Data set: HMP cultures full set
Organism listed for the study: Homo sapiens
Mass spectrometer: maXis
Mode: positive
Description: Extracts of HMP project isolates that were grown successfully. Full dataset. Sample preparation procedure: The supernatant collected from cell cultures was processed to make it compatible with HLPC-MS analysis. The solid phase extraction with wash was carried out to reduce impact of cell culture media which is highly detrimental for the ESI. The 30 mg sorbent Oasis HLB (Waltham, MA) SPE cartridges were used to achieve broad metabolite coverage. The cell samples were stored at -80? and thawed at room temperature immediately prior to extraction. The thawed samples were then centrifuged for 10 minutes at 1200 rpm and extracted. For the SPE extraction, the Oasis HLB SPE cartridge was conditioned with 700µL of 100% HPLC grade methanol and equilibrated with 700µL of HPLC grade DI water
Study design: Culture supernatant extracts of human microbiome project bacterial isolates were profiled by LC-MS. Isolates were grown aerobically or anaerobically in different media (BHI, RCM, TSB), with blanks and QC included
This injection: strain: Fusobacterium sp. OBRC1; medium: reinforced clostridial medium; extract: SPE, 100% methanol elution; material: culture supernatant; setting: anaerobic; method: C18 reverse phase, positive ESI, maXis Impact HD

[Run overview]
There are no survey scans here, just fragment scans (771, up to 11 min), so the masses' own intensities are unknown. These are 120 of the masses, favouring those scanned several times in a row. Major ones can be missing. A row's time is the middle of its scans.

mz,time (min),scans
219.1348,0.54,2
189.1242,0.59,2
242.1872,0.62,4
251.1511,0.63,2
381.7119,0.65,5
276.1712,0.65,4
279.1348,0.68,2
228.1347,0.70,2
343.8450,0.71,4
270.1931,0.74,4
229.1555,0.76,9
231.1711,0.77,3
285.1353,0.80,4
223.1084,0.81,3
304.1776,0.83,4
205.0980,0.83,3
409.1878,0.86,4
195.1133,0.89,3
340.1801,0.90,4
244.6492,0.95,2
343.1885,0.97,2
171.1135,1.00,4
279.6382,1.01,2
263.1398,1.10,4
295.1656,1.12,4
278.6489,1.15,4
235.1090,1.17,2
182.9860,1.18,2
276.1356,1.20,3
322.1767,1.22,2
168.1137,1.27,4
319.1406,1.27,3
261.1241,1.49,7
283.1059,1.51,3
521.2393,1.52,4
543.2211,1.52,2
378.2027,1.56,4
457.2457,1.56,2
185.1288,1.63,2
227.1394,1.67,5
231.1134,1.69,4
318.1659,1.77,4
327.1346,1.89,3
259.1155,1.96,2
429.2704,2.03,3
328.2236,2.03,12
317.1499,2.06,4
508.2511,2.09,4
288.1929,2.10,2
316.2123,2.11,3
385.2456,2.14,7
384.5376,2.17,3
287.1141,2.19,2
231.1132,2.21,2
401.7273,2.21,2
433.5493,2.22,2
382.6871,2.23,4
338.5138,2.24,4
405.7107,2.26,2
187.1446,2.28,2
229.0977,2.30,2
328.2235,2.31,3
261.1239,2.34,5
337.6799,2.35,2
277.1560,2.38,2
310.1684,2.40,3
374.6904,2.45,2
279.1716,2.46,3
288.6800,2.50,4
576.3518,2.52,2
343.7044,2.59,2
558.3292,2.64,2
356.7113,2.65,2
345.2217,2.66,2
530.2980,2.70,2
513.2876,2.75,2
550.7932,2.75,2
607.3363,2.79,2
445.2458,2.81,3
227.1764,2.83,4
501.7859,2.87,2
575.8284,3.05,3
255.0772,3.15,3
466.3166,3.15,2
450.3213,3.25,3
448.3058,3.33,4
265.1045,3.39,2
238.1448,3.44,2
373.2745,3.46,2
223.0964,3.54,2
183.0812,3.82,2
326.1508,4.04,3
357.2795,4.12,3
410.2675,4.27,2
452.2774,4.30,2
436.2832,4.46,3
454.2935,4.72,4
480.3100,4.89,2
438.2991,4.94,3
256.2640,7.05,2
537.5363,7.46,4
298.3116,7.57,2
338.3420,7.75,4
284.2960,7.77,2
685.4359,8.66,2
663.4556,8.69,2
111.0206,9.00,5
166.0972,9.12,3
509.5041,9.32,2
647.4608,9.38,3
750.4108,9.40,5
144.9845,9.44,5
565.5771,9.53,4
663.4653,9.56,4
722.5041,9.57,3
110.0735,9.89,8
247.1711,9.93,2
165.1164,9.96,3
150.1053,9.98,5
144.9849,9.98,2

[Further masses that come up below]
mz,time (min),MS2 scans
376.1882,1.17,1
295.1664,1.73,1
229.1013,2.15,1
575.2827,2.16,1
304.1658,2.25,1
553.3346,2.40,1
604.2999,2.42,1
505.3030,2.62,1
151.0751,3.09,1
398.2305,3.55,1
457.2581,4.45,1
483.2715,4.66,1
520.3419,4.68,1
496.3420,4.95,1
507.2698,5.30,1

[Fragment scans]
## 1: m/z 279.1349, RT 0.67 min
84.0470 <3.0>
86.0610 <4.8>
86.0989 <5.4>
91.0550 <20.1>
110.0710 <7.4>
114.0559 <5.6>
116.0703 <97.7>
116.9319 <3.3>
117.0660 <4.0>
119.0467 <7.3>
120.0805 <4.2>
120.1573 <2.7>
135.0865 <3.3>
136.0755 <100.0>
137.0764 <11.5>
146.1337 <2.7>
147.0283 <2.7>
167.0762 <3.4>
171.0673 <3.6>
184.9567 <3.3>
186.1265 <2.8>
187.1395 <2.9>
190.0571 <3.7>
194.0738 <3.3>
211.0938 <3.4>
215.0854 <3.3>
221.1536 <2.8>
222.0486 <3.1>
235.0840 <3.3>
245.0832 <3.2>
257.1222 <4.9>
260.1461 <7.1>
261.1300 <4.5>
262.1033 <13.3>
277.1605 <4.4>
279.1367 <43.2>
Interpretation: Likely tyrosyl-proline, NC(Cc1ccc(O)cc1)C(=O)N1CCCC1C(=O)O or a close isomer (C14H18N2O4, [M+H]+). (p = 0.88).
Fragment ions: 86.0610 C4H8NO+ (loss of C10H11NO3) | 91.0550 C7H7+ (loss of C7H12N2O4) | 114.0559 C5H8NO2+ (loss of C9H11NO2) | 116.0703 C5H10NO2+ (loss of C9H9NO2) | 117.0660 C4H9N2O2+ (loss of C10H10O2) | 120.0805 C8H10N+ (loss of C6H9NO4) | 136.0755 C8H10NO+ (loss of C6H9NO3) | 279.1367 C14H19N2O4+ precursor

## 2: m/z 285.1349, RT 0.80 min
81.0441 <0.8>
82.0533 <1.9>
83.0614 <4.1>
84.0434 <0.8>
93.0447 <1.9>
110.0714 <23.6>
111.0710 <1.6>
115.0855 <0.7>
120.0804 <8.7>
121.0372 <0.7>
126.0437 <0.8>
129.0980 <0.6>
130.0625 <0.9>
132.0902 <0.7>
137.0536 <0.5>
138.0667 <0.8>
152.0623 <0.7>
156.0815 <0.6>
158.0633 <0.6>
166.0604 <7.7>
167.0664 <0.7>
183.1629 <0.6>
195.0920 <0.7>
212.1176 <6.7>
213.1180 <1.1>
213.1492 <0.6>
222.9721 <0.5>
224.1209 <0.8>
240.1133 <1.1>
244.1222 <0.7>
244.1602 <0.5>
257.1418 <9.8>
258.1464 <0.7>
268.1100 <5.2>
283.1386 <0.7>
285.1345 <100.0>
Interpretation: Likely CYCLO(-HIS-PHE), O=C1NC(Cc2cnc[nH]2)C(=O)NC1Cc1ccccc1 or a close isomer (C15H16N4O2, [M+H]+). (p = 0.70).
Fragment ions: 83.0614 C4H7N2+ | 93.0447 C5H5N2+ (loss of C10H12N2O2) | 110.0714 C5H8N3+ (loss of C10H9NO2) | 120.0804 C8H10N+ (loss of C7H7N3O2) | 166.0604 C7H8N3O2+ (loss of C8H9N) | 212.1176 C13H14N3+ (loss of C2H3NO2) | 240.1133 C14H14N3O+ (loss of CH3NO) | 257.1418 C14H17N4O+ (loss of CO) | 268.1100 C15H14N3O2+ (loss of NH3) | 285.1345 C15H17N4O2+ precursor

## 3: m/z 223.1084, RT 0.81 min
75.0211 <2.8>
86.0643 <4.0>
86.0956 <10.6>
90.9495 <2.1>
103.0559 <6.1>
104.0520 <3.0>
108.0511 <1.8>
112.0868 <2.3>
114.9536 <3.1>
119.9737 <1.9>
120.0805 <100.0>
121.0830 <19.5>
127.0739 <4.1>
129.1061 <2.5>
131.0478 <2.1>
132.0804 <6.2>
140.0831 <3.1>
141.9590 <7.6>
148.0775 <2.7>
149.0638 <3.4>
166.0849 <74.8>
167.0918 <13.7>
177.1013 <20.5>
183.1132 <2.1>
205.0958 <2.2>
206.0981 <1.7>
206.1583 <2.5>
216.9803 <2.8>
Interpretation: Neutral formula C11H14N2O3 ([M+H]+); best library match Glycyl-L-phenylalanine, SMILES NCC(=O)NC(Cc1ccccc1)C(=O)O.
Fragment ions: 120.0805 C8H10N+ phenylalanine immonium | 177.1013 C10H13N2O+ (loss of CH2O2) | 205.0958 C11H13N2O2+ (loss of H2O)

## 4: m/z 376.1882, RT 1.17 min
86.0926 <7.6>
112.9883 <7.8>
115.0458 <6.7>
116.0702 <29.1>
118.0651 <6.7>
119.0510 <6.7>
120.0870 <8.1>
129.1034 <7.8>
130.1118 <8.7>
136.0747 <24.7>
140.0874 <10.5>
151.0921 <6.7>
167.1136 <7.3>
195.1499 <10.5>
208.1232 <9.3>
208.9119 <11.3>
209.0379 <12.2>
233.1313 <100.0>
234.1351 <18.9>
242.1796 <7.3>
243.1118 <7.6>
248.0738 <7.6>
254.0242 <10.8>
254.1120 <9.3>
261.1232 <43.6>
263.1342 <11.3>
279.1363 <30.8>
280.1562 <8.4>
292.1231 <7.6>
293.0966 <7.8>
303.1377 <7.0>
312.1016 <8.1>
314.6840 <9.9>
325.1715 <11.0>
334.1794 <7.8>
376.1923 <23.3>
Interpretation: [M+H]+ of C19H25N3O5; a weak lead is Pro-Tyr-Pro, O=C(NC(Cc1ccc(O)cc1)C(=O)N1CCCC1C(=O)O)C1CCCN1 or something close to it. A better scan would help confirm this. (p = 0.54).
Fragment ions: 116.0702 C5H10NO2+ | 118.0651 C8H8N+ | 129.1034 C6H13N2O+ | 136.0747 C8H10NO+ | 195.1499 C11H19N2O+ (loss of C8H7NO4) | 233.1313 C18H17+ | 243.1118 C14H15N2O2+ (loss of C5H11NO3) | 254.1120 C11H16N3O4+ (loss of C8H10O) | 261.1232 C14H17N2O3+ (loss of C5H9NO2) | 280.1562 C15H22NO4+ (loss of C4H4N2O)

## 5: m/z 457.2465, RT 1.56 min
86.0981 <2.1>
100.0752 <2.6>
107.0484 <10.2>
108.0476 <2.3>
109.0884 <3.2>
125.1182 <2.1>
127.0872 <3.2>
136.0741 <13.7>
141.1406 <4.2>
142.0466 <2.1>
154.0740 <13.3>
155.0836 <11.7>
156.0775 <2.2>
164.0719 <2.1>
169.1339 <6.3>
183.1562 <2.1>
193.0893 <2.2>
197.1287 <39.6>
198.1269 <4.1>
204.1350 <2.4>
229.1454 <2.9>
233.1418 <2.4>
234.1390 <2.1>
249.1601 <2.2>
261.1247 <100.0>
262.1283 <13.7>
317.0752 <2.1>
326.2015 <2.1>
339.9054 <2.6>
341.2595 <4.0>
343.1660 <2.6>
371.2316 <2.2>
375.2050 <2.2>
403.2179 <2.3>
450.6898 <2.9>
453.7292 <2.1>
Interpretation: [M+H]+ of C24H32N4O5; a weak lead is Mabetailiamide, CC(C)C1NC(=O)C2CCCN2C(=O)C(Cc2ccc(O)cc2)NC(=O)C2CCCN2C1=O or something close to it. (p = 0.57). Class: Carboxylic acids and derivatives.
Fragment ions: 107.0484 C7H7O+ | 154.0740 C7H10N2O2+• | 169.1339 C9H17N2O+ | 197.1287 C10H17N2O2+ | 198.1269 C14H16N+ | 261.1247 C14H17N2O3+ (loss of C10H16N2O2) | 341.2595 C22H33N2O+ (loss of C2N2O4)

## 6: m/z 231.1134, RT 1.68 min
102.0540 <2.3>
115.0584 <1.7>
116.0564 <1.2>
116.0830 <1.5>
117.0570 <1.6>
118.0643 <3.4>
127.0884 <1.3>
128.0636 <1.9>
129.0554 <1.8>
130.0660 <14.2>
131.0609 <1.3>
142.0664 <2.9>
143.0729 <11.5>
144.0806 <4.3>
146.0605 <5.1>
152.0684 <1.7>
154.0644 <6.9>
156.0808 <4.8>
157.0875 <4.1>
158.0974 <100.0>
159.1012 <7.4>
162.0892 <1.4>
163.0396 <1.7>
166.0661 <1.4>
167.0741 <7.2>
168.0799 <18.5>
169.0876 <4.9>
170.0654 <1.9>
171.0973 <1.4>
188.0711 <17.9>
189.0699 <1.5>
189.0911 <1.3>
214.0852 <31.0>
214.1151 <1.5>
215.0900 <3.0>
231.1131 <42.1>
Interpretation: [M+H]+ of Tetrahydroharman-3-carboxylic acid (C13H14N2O2); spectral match. CC1NC(C(=O)O)Cc2c1[nH]c1ccccc21.
Fragment ions: 102.0540 C4H8NO2+ (loss of C9H7N) | 118.0643 C8H8N+ (loss of C5H7NO2) | 130.0660 C9H8N+ indolylmethyl (quinolinium) | 142.0664 C10H8N+ (loss of C3H7NO2) | 143.0729 C10H9N+• | 144.0806 C10H10N+ (loss of C3H5NO2) | 146.0605 C9H8NO+ (loss of C4H7NO) | 154.0644 C11H8N+ (loss of C2H7NO2) | 156.0808 C11H10N+ (loss of C2H5NO2) | 158.0974 C11H12N+ (loss of C2H3NO2) | 168.0799 C12H10N+ (loss of CH5NO2) | 188.0711 C11H10NO2+ (loss of C2H5N) | 214.0852 C13H12NO2+ (loss of NH3) | 231.1131 C13H15N2O2+ precursor

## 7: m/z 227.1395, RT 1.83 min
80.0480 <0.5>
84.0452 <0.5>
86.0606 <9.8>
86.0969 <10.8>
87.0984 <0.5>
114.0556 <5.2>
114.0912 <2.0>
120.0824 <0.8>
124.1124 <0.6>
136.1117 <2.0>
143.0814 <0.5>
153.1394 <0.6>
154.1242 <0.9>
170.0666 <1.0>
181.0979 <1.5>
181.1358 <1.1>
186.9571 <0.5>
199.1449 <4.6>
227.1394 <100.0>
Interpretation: [M+H]+, C11H18N2O3, CC(C)CC1NC(=O)C2CC(O)CN2C1=O, cyclo(L-Leu-L-4-Hyp) [level 2] Isomers are not excluded.
Fragment ions: 86.0606 C4H8NO+ (loss of C7H11NO2) | 86.0969 C5H12N+ (loss of C6H7NO3) | 114.0556 C5H8NO2+ (loss of C6H11NO) | 114.0912 C6H12NO+ (loss of C5H7NO2) | 136.1117 C9H14N+ (loss of C2H5NO3) | 143.0814 C6H11N2O2+ (loss of C5H8O) | 153.1394 C9H17N2+ (loss of C2H2O3) | 199.1449 C10H19N2O2+ (loss of CO) | 227.1394 C11H19N2O3+ precursor

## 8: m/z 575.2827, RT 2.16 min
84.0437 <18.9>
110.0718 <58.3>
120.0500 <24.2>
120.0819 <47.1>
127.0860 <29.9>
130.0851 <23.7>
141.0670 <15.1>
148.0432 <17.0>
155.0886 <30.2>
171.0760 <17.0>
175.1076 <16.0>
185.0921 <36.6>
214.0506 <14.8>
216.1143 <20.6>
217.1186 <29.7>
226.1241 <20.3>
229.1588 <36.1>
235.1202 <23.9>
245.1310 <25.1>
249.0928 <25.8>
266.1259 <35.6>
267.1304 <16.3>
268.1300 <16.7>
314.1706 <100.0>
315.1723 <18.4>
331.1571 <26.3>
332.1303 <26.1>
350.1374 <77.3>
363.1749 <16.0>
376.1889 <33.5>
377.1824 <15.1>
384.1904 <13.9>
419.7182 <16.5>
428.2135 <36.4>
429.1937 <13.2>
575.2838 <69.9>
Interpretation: [M+H]+ of C27H38N6O8; a weak lead is NC(=O)CCC(NC(=O)C1CCCN1C(=O)C1CCCN1C(=O)C(N)Cc1ccccc1)C(=O)NC(CO)C(=O)O or something close to it. (p = 0.69). Class: Polypeptides. A better scan would help confirm this.
Fragment ions: 84.0437 C4H6NO+ | 110.0718 C5H8N3+ | 120.0819 C8H10N+ | 127.0860 C6H11N2O+ | 141.0670 C6H9N2O2+ | 171.0760 C7H11N2O3+ | 175.1076 C7H15N2O3+ | 185.0921 C8H13N2O3+ | 214.0506 C12H8NO3+ | 216.1143 C12H14N3O+ | 226.1241 C15H16NO+ | 229.1588 C16H21O+ | 235.1202 C11H15N4O2+ | 245.1310 C19H17+ | 266.1259 C11H16N5O3+ | 268.1300 C12H18N3O4+ | 314.1706 C14H24N3O5+ | 331.1571 C8H23N6O8+ | 332.1303 C12H20N4O7+• | 363.1749 C15H27N2O8+ | 377.1824 C18H25N4O5+ (loss of C9H14N2O3) | 428.2135 C18H30N5O7+ (loss of C9H9NO) | 575.2838 C27H39N6O8+ precursor

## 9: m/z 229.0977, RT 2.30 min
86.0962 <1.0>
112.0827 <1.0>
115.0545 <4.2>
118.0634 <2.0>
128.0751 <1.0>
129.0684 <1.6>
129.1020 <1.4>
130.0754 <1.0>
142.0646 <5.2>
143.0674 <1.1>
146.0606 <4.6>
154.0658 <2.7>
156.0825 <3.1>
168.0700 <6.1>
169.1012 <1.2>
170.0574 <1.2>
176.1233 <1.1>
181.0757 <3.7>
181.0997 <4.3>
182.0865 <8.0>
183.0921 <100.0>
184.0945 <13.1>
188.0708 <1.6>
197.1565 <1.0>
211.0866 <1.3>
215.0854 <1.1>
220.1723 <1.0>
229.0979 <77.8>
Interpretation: [M+H]+ of C13H12N2O2, probably CC1=NC(C(=O)O)Cc2c1[nH]c1ccccc21. (p = 0.71).
Fragment ions: 115.0545 C9H7+ (loss of C4H6N2O2) | 142.0646 C10H8N+ (loss of C3H5NO2) | 146.0606 C9H8NO+ (loss of C4H5NO) | 183.0921 C12H11N2+ (loss of CH2O2) | 229.0979 C13H13N2O2+ precursor
Structure candidates for C13H12N2O2 [M+H]+, most likely first: CC1=NC(C(=O)O)Cc2c1[nH]c1ccccc21, p=71% | not listed, p=29%

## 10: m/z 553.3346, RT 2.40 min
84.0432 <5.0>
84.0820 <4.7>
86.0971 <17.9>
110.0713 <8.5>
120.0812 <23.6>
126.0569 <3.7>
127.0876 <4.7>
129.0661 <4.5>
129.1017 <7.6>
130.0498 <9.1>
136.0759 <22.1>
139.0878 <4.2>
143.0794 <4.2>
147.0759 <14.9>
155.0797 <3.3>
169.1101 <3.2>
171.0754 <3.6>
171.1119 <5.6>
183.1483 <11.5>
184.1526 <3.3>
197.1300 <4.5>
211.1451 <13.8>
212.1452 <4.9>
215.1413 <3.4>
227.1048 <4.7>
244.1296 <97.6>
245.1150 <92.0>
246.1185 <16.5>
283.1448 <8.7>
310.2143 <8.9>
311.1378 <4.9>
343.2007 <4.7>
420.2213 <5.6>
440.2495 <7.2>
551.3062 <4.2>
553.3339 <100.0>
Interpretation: [M+H]+ of C26H44N6O7; a weak lead is CC(C)CC(N)C(=O)N1CCCC1C(=O)NC(C(=O)N1CCCC1C(=O)NC(CCC(N)=O)C(=O)O)C(C)C or something close to it. (p = 0.56).
Fragment ions: 84.0820 C5H10N+ | 86.0971 C5H12N+ | 110.0713 C5H8N3+ | 120.0812 C8H10N+ | 127.0876 C6H11N2O+ | 129.0661 C5H9N2O2+ | 129.1017 C6H13N2O+ | 130.0498 C5H8NO3+ | 136.0759 C8H10NO+ | 139.0878 C7H11N2O+ | 147.0759 C5H11N2O3+ | 183.1483 C10H19N2O+ | 197.1300 C10H17N2O2+ | 211.1451 C11H19N2O2+ | 227.1048 C11H11N6+ | 244.1296 C10H18N3O4+ | 283.1448 C17H19N2O2+ | 343.2007 C20H27N2O3+ | 420.2213 C20H30N5O5+ (loss of C6H15NO2) | 440.2495 C20H34N5O6+ (loss of C6H11NO) | 553.3339 C26H45N6O7+ precursor

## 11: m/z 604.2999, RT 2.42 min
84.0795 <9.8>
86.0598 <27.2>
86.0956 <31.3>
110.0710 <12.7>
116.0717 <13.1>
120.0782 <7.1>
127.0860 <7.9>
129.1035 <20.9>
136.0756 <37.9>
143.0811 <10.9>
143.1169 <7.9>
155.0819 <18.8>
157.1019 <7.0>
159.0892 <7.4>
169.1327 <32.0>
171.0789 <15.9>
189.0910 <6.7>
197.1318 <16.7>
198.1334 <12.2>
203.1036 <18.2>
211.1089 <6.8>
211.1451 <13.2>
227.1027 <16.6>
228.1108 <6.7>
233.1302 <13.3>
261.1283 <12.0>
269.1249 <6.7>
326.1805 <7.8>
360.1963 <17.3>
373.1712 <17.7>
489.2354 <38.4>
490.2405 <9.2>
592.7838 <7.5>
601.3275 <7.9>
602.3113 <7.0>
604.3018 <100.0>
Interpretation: [M+H]+ of C29H41N5O9; a weak lead is beta-casochemotide-1, CC(C)C(NC(=O)C1CCCN1C(=O)C(N)Cc1ccc(O)cc1)C(=O)NC(CCC(=O)O)C(=O)N1CCCC1C(=O)O or something close to it. (p = 0.51). Class: Polypeptides.
Fragment ions: 86.0598 C4H8NO+ | 86.0956 C5H12N+ | 110.0710 C5H8N3+ | 116.0717 C5H10NO2+ | 127.0860 C6H11N2O+ | 129.1035 C6H13N2O+ | 136.0756 C8H10NO+ | 143.0811 C6H11N2O2+ | 155.0819 C7H11N2O2+ | 157.1019 C12H13+ | 169.1327 C9H17N2O+ | 171.0789 C10H9N3+• | 189.0910 C12H13O2+ | 197.1318 C15H17+ | 203.1036 C8H15N2O4+ | 211.1089 C10H15N2O3+ | 211.1451 C11H19N2O2+ | 227.1027 C10H15N2O4+ | 233.1302 C13H17N2O2+ | 261.1283 C19H17O+ | 373.1712 C15H25N4O7+ | 489.2354 C24H33N4O7+ (loss of C5H9NO2) | 604.3018 C29H42N5O9+ precursor

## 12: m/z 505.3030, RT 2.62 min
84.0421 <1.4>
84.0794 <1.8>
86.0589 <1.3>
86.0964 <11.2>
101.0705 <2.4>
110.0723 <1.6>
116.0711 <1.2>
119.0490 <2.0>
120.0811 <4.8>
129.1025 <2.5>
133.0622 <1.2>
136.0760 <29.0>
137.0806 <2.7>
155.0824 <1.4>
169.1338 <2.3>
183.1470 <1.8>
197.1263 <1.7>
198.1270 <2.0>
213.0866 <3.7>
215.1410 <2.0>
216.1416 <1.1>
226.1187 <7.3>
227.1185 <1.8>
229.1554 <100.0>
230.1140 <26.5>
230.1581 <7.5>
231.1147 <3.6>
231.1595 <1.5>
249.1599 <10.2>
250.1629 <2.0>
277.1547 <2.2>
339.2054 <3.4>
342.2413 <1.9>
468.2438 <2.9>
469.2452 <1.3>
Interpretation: [M+H]+ of C26H40N4O6; a weak lead is CCC(C)C(NC(=O)C1CCCN1C(=O)C(NC(=O)C(N)Cc1ccc(O)cc1)C(C)CC)C(=O)O or something close to it. (p = 0.52).
Fragment ions: 86.0964 C5H12N+ | 120.0811 C8H10N+ | 136.0760 C8H10NO+ | 226.1187 C10H16N3O3+ | 229.1554 C11H21N2O3+ | 230.1140 C9H16N3O4+ | 249.1599 C14H21N2O2+
Structure candidates for C26H40N4O6 [M+H]+, most likely first: CCC(C)C(NC(=O)C1CCCN1C(=O)C(NC(=O)C(N)Cc1ccc(O)cc1)C(C)CC)C(=O)O, p=38% | CCC(C)C(NC(=O)C1CCCN1C(=O)C(CC(C)C)NC(=O)C(N)Cc1ccc(O)cc1)C(=O)O (in silico), p=3% | CCC(C)C(NC(=O)C(N)Cc1ccc(O)cc1)C(=O)N1CCCC1C(=O)NC(CC(C)C)C(=O)O (in silico), p=3% | not listed, p=56%

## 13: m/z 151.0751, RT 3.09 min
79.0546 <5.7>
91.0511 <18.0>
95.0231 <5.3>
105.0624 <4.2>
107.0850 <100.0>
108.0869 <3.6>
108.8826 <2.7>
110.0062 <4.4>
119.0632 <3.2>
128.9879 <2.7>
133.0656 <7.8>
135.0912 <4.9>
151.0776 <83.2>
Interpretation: Level 2: 3,4-Dimethylbenzoic acid | C9H10O2 | [M+H]+ | Cc1ccc(C(=O)O)cc1C.
Fragment ions: 79.0546 C6H7+ (loss of C3H4O2) | 107.0850 C8H11+ (loss of CO2) | 133.0656 C9H9O+ (loss of H2O)

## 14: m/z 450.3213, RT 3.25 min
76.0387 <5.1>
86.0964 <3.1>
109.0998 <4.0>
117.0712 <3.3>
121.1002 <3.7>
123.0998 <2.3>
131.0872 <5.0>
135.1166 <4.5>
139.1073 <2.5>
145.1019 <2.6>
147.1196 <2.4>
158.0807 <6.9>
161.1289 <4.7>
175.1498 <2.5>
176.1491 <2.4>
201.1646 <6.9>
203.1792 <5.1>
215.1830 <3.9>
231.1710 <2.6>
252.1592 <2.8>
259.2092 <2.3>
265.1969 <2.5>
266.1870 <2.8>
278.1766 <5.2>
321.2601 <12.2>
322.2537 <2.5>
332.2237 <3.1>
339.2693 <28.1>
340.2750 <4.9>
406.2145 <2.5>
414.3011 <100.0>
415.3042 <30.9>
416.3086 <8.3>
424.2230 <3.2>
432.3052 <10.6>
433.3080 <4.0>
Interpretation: [M+H]+ of C26H43NO5: Glycoursodeoxycholic acid, CC(CCC(=O)NCC(=O)O)C1CCC2C3C(O)CC4CC(O)CCC4(C)C3CCC12C, or an isomer much like it. (p = 0.97). Class: Steroids and steroid derivatives.
Fragment ions: 76.0387 C2H6NO2+ | 135.1166 C10H15+ | 158.0807 C7H12NO3+ | 201.1646 C15H21+ | 203.1792 C15H23+ | 278.1766 C16H24NO3+ (loss of C10H20O2) | 321.2601 C24H33+ | 339.2693 C24H35O+ | 414.3011 C26H40NO3+ (loss of 2 H2O)

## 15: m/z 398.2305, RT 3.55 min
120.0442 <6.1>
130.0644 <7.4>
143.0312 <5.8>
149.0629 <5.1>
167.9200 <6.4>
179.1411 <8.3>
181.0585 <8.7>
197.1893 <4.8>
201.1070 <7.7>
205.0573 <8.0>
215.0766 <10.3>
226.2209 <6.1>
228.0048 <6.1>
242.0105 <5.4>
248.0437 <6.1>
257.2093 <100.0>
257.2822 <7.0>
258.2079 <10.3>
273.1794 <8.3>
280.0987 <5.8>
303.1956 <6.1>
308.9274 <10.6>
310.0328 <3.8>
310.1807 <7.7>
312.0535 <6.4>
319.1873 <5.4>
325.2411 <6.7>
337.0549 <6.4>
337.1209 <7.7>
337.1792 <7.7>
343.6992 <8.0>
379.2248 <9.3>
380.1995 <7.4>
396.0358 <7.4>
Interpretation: [M+H]+ of LPE 12:0, C17H36NO7P (rule-based lipid annotation).
Fragment ions: 120.0442 C7H6NO+ | 130.0644 C9H8N+ | 197.1893 C13H25O+ | 257.2093 C15H29O3+ (loss of C2H8NO4P) | 258.2079 C14H28NO3+ (loss of C3H9O4P) | 337.1792 C15H30O6P+ (loss of C2H7NO)

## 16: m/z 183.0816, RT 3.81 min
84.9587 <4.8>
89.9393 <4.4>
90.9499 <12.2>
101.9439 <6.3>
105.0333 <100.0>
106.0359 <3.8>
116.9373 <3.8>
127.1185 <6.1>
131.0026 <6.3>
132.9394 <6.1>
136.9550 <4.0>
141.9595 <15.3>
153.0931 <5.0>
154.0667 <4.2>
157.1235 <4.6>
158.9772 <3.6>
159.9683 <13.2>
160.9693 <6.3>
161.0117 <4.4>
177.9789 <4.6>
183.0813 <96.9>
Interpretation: [M+H]+ of C13H10O, probably Benzophenone, O=C(c1ccccc1)c1ccccc1. (p = 0.88).
Fragment ions: 105.0333 C7H5O+ benzoyl | 183.0813 C13H11O+ precursor
Structure candidates for C13H10O [M+H]+, most likely first: Benzophenone, O=C(c1ccccc1)c1ccccc1, p=88% | not listed, p=12%

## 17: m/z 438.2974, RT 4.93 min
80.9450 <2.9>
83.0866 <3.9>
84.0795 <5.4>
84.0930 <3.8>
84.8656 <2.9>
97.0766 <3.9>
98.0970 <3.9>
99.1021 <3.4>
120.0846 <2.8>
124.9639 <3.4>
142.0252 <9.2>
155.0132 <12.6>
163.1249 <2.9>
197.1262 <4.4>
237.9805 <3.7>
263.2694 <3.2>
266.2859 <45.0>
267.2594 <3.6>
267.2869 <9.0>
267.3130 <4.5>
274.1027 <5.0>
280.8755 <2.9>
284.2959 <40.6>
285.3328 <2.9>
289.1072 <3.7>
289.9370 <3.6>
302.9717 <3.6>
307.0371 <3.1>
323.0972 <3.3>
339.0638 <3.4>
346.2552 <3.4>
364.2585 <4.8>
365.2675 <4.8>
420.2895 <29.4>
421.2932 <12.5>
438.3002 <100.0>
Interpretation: Probably LPE O-16:1, C21H44NO6P, as [M+H]+. (p = 0.82).
Fragment ions: 83.0866 C6H11+ | 98.0970 C6H12N+ | 124.9639 CH2O5P+ | 266.2859 C18H36N+ (loss of C3H9O6P) | 284.2959 C18H38NO+ (loss of C3H7O5P) | 364.2585 C18H39NO4P+ (loss of C3H6O2) | 420.2895 C21H43NO5P+ (loss of H2O) | 438.3002 C21H45NO6P+ precursor

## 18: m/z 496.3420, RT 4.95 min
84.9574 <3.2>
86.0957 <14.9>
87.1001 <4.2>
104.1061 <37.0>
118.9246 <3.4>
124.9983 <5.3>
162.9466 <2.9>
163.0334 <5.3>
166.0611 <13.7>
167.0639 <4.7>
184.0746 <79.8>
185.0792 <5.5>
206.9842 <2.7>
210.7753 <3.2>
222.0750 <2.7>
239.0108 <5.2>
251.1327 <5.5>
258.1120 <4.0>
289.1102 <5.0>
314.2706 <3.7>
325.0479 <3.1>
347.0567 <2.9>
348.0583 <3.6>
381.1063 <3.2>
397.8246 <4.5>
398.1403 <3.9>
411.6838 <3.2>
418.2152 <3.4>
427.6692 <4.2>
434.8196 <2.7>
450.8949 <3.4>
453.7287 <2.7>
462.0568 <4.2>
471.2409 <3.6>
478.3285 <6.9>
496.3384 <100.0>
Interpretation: [M+H]+ of LPC 16:0, C24H50NO7P (rule-based lipid annotation).
Fragment ions: 86.0957 C5H12N+ | 104.1061 C5H14NO+ | 314.2706 C18H36NO3+ (loss of C6H15O4P) | 478.3285 C24H49NO6P+ (loss of H2O) | 496.3384 C24H51NO7P+ precursor

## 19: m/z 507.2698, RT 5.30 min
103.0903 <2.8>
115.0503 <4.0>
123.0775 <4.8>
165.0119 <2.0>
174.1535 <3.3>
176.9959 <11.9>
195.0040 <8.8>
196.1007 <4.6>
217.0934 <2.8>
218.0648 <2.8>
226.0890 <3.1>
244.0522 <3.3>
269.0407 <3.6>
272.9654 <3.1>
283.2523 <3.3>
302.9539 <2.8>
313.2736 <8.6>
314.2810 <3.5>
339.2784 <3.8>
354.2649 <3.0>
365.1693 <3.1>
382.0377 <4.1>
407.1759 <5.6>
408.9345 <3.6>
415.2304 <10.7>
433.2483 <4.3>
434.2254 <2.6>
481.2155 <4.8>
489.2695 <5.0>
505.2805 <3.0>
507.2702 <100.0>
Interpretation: Tentatively the lipid LPG 16:0 (C22H45O9P, [M+Na]+).

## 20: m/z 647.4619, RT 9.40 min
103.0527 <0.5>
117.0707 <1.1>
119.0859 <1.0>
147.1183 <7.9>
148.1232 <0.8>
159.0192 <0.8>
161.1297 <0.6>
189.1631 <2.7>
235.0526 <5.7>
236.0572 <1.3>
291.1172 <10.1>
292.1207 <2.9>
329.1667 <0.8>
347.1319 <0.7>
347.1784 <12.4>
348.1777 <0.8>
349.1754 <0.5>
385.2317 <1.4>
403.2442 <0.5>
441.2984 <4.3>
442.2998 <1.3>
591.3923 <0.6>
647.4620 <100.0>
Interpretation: Tentatively Irgafos 168, CC(C)(C)c1ccc(OP(Oc2ccc(C(C)(C)C)cc2C(C)(C)C)Oc2ccc(C(C)(C)C)cc2C(C)(C)C)c(C(C)(C)C)c1 (C42H63O3P, [M+H]+). (p = 0.69). Class: Benzene and substituted derivatives.
Fragment ions: 117.0707 C9H9+ | 119.0859 C9H11+ | 189.1631 C14H21+ | 291.1172 C23H15+ | 591.3923 C38H56O3P+ (loss of C4H8) | 647.4620 C42H64O3P+ precursor
Structure candidates for C42H63O3P [M+H]+, most likely first: Irgafos 168, CC(C)(C)c1ccc(OP(Oc2ccc(C(C)(C)C)cc2C(C)(C)C)Oc2ccc(C(C)(C)C)cc2C(C)(C)C)c(C(C)(C)C)c1, p=69% | tris[2-tert-butyl-4-(2-methylpropyl)phenyl] phosphite, CC(C)Cc1ccc(OP(Oc2ccc(CC(C)C)cc2C(C)(C)C)Oc2ccc(CC(C)C)cc2C(C)(C)C)c(C(C)(C)C)c1, p=3% | not listed, p=28%

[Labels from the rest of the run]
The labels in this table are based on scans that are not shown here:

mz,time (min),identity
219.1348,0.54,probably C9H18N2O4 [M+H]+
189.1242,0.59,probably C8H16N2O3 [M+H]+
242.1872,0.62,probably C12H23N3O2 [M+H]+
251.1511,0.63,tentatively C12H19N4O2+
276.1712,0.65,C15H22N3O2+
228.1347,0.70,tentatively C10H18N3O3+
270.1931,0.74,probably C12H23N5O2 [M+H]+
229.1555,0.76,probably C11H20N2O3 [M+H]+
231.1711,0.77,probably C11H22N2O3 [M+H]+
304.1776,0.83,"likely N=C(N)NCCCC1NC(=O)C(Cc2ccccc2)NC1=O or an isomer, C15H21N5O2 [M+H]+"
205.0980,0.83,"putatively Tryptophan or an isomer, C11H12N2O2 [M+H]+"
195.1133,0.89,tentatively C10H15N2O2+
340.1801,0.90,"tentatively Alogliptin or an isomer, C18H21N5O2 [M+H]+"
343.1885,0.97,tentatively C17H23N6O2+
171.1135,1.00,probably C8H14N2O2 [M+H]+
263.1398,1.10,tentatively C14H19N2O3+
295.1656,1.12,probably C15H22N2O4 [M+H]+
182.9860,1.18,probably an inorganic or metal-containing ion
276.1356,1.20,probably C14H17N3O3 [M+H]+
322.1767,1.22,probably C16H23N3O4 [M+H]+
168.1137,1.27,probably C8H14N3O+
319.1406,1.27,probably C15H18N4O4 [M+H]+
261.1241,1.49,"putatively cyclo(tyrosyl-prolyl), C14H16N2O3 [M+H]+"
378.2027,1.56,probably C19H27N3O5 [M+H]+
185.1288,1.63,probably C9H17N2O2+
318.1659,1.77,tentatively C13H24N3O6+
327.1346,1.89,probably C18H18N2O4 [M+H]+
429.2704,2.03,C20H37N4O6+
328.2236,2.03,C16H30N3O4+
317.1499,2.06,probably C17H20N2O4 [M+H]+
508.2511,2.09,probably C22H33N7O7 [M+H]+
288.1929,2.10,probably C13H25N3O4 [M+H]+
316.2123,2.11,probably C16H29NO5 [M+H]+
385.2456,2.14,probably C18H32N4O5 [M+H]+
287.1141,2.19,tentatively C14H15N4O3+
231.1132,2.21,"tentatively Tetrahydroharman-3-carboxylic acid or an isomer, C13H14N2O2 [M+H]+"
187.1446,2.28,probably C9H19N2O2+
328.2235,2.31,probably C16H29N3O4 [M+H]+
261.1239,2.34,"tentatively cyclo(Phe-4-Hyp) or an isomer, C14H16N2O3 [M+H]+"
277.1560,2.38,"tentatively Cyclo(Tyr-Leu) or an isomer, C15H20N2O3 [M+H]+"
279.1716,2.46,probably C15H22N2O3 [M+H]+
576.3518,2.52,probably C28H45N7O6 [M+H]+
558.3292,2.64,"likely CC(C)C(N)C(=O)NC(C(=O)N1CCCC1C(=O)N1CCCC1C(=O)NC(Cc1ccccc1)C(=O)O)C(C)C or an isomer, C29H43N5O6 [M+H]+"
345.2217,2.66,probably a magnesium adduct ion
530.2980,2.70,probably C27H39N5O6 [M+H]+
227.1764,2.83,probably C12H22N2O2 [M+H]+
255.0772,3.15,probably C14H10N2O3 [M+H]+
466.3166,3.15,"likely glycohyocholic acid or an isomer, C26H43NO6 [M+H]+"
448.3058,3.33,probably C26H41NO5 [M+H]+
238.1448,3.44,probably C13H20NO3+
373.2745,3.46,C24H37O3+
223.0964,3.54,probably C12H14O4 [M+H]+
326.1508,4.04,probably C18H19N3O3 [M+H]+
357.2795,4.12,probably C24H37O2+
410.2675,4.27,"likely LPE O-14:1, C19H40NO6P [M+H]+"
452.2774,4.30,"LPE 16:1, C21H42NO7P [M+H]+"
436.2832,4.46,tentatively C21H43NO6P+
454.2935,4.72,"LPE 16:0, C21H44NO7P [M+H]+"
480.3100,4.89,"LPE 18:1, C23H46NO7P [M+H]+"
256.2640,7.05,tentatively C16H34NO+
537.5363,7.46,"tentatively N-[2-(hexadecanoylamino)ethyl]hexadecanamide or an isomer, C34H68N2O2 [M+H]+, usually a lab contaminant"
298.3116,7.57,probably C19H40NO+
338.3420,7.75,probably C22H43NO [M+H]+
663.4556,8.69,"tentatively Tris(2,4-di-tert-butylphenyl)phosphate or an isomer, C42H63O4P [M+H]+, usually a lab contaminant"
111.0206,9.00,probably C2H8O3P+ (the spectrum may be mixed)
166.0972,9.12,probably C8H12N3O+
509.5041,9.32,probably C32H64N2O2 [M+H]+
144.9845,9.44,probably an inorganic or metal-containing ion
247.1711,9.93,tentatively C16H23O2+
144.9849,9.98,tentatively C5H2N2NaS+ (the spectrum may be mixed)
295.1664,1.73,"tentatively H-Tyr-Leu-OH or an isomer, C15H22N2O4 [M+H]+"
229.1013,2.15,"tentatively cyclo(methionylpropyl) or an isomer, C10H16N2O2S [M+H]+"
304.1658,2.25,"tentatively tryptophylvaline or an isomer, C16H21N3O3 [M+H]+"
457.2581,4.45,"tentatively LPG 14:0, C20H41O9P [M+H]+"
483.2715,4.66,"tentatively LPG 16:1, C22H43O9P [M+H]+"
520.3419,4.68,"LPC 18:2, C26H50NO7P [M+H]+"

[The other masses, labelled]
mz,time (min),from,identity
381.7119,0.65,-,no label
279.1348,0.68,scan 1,"likely tyrosyl-proline or an isomer, C14H18N2O4 [M+H]+"
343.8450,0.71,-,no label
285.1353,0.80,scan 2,"likely CYCLO(-HIS-PHE) or an isomer, C15H16N4O2 [M+H]+"
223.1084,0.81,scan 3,"putatively Glycyl-L-phenylalanine, C11H14N2O3 [M+H]+"
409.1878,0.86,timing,probably [2M+H]+ of the molecule that gives 205.0980 (putatively Tryptophan or an isomer)
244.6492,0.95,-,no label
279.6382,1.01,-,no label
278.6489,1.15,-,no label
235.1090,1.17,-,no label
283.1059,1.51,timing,probably [M+Na]+ of the molecule that gives 261.1241 (putatively cyclo(tyrosyl-prolyl))
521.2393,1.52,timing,probably [2M+H]+ of the molecule that gives 261.1241 (putatively cyclo(tyrosyl-prolyl))
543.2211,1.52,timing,probably [2M+Na]+ of the molecule that gives 261.1241 (putatively cyclo(tyrosyl-prolyl))
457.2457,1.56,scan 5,"tentatively Mabetailiamide or an isomer, C24H32N4O5 [M+H]+"
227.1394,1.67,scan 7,"putatively cyclo(L-Leu-L-4-Hyp) or an isomer, C11H18N2O3 [M+H]+"
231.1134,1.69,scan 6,"putatively Tetrahydroharman-3-carboxylic acid, C13H14N2O2 [M+H]+"
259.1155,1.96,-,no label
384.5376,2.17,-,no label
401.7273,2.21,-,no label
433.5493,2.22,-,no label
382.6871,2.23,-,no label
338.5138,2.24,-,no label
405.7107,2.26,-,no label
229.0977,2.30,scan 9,"likely CC1=NC(C(=O)O)Cc2c1[nH]c1ccccc21, C13H12N2O2 [M+H]+"
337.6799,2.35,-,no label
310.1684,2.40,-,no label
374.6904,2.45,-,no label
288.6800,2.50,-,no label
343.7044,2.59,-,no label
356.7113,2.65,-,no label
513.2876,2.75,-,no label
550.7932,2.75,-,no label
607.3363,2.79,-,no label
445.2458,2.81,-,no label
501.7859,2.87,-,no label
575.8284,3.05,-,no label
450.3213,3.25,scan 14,"Glycoursodeoxycholic acid or an isomer, C26H43NO5 [M+H]+"
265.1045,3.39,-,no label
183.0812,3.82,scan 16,"likely Benzophenone, C13H10O [M+H]+, usually a lab contaminant"
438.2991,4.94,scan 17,"likely LPE O-16:1, C21H44NO6P [M+H]+"
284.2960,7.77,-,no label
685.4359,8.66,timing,"probably [M+Na]+ of the molecule that gives 663.4556 (tentatively Tris(2,4-di-tert-butylphenyl)phosphate or an isomer), usually a lab contaminant"
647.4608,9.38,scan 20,"tentatively Irgafos 168, C42H63O3P [M+H]+, usually a lab contaminant"
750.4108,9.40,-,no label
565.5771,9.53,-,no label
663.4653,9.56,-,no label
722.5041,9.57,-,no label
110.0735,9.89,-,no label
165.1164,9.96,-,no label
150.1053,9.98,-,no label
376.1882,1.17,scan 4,"tentatively Pro-Tyr-Pro or an isomer, C19H25N3O5 [M+H]+"
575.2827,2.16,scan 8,"tentatively NC(=O)CCC(NC(=O)C1CCCN1C(=O)C1CCCN1C(=O)C(N)Cc1ccccc1)C(=O)NC(CO)C(=O)O or an isomer, C27H38N6O8 [M+H]+"
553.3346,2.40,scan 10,"tentatively CC(C)CC(N)C(=O)N1CCCC1C(=O)NC(C(=O)N1CCCC1C(=O)NC(CCC(N)=O)C(=O)O)C(C)C or an isomer, C26H44N6O7 [M+H]+"
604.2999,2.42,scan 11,"tentatively beta-casochemotide-1 or an isomer, C29H41N5O9 [M+H]+"
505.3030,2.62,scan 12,"tentatively CCC(C)C(NC(=O)C1CCCN1C(=O)C(NC(=O)C(N)Cc1ccc(O)cc1)C(C)CC)C(=O)O or an isomer, C26H40N4O6 [M+H]+"
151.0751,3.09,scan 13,"putatively 3,4-Dimethylbenzoic acid, C9H10O2 [M+H]+"
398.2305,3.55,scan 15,"LPE 12:0, C17H36NO7P [M+H]+"
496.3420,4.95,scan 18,"LPC 16:0, C24H50NO7P [M+H]+"
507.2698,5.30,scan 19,"tentatively LPG 16:0, C22H45O9P [M+Na]+"

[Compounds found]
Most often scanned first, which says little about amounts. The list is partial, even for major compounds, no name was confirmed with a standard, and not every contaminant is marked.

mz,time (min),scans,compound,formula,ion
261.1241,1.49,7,putatively cyclo(tyrosyl-prolyl),C14H16N2O3,[M+H]+
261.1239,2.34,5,tentatively cyclo(Phe-4-Hyp) or an isomer,C14H16N2O3,[M+H]+
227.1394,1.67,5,putatively cyclo(L-Leu-L-4-Hyp) or an isomer,C11H18N2O3,[M+H]+
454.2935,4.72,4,LPE 16:0,C21H44NO7P,[M+H]+
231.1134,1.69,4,putatively Tetrahydroharman-3-carboxylic acid,C13H14N2O2,[M+H]+
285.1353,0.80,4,likely CYCLO(-HIS-PHE) or an isomer,C15H16N4O2,[M+H]+
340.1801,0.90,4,tentatively Alogliptin or an isomer,C18H21N5O2,[M+H]+
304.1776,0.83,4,likely N=C(N)NCCCC1NC(=O)C(Cc2ccccc2)NC1=O or an isomer,C15H21N5O2,[M+H]+
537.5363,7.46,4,"tentatively N-[2-(hexadecanoylamino)ethyl]hexadecanamide or an isomer, usually a lab contaminant",C34H68N2O2,[M+H]+
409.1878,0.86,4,putatively Tryptophan or an isomer,C11H12N2O2,probably [2M+H]+
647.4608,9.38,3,"tentatively Irgafos 168, usually a lab contaminant",C42H63O3P,[M+H]+
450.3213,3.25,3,Glycoursodeoxycholic acid or an isomer,C26H43NO5,[M+H]+
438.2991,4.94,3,likely LPE O-16:1,C21H44NO6P,[M+H]+
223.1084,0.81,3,putatively Glycyl-L-phenylalanine,C11H14N2O3,[M+H]+
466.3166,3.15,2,likely glycohyocholic acid or an isomer,C26H43NO6,[M+H]+
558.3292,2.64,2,likely CC(C)C(N)C(=O)NC(C(=O)N1CCCC1C(=O)N1CCCC1C(=O)NC(Cc1ccccc1)C(=O)O)C(C)C or an isomer,C29H43N5O6,[M+H]+
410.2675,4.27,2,likely LPE O-14:1,C19H40NO6P,[M+H]+
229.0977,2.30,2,likely CC1=NC(C(=O)O)Cc2c1[nH]c1ccccc21,C13H12N2O2,[M+H]+
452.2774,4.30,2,LPE 16:1,C21H42NO7P,[M+H]+
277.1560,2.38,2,tentatively Cyclo(Tyr-Leu) or an isomer,C15H20N2O3,[M+H]+
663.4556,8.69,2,"tentatively Tris(2,4-di-tert-butylphenyl)phosphate or an isomer, usually a lab contaminant",C42H63O4P,[M+H]+
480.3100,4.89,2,LPE 18:1,C23H46NO7P,[M+H]+
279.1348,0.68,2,likely tyrosyl-proline or an isomer,C14H18N2O4,[M+H]+
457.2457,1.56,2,tentatively Mabetailiamide or an isomer,C24H32N4O5,[M+H]+
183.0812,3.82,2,"likely Benzophenone, usually a lab contaminant",C13H10O,[M+H]+
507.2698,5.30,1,tentatively LPG 16:0,C22H45O9P,[M+Na]+
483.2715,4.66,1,tentatively LPG 16:1,C22H43O9P,[M+H]+
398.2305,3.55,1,LPE 12:0,C17H36NO7P,[M+H]+
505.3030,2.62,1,tentatively CCC(C)C(NC(=O)C1CCCN1C(=O)C(NC(=O)C(N)Cc1ccc(O)cc1)C(C)CC)C(=O)O or an isomer,C26H40N4O6,[M+H]+
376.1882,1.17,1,tentatively Pro-Tyr-Pro or an isomer,C19H25N3O5,[M+H]+
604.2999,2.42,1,tentatively beta-casochemotide-1 or an isomer,C29H41N5O9,[M+H]+
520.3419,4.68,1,LPC 18:2,C26H50NO7P,[M+H]+
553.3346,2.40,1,tentatively CC(C)CC(N)C(=O)N1CCCC1C(=O)NC(C(=O)N1CCCC1C(=O)NC(CCC(N)=O)C(=O)O)C(C)C or an isomer,C26H44N6O7,[M+H]+
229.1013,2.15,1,tentatively cyclo(methionylpropyl) or an isomer,C10H16N2O2S,[M+H]+
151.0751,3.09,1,"putatively 3,4-Dimethylbenzoic acid",C9H10O2,[M+H]+
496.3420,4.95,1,LPC 16:0,C24H50NO7P,[M+H]+
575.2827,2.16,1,tentatively NC(=O)CCC(NC(=O)C1CCCN1C(=O)C1CCCN1C(=O)C(N)Cc1ccccc1)C(=O)NC(CO)C(=O)O or an isomer,C27H38N6O8,[M+H]+
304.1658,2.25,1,tentatively tryptophylvaline or an isomer,C16H21N3O3,[M+H]+
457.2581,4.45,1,tentatively LPG 14:0,C20H41O9P,[M+H]+
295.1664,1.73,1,tentatively H-Tyr-Leu-OH or an isomer,C15H22N2O4,[M+H]+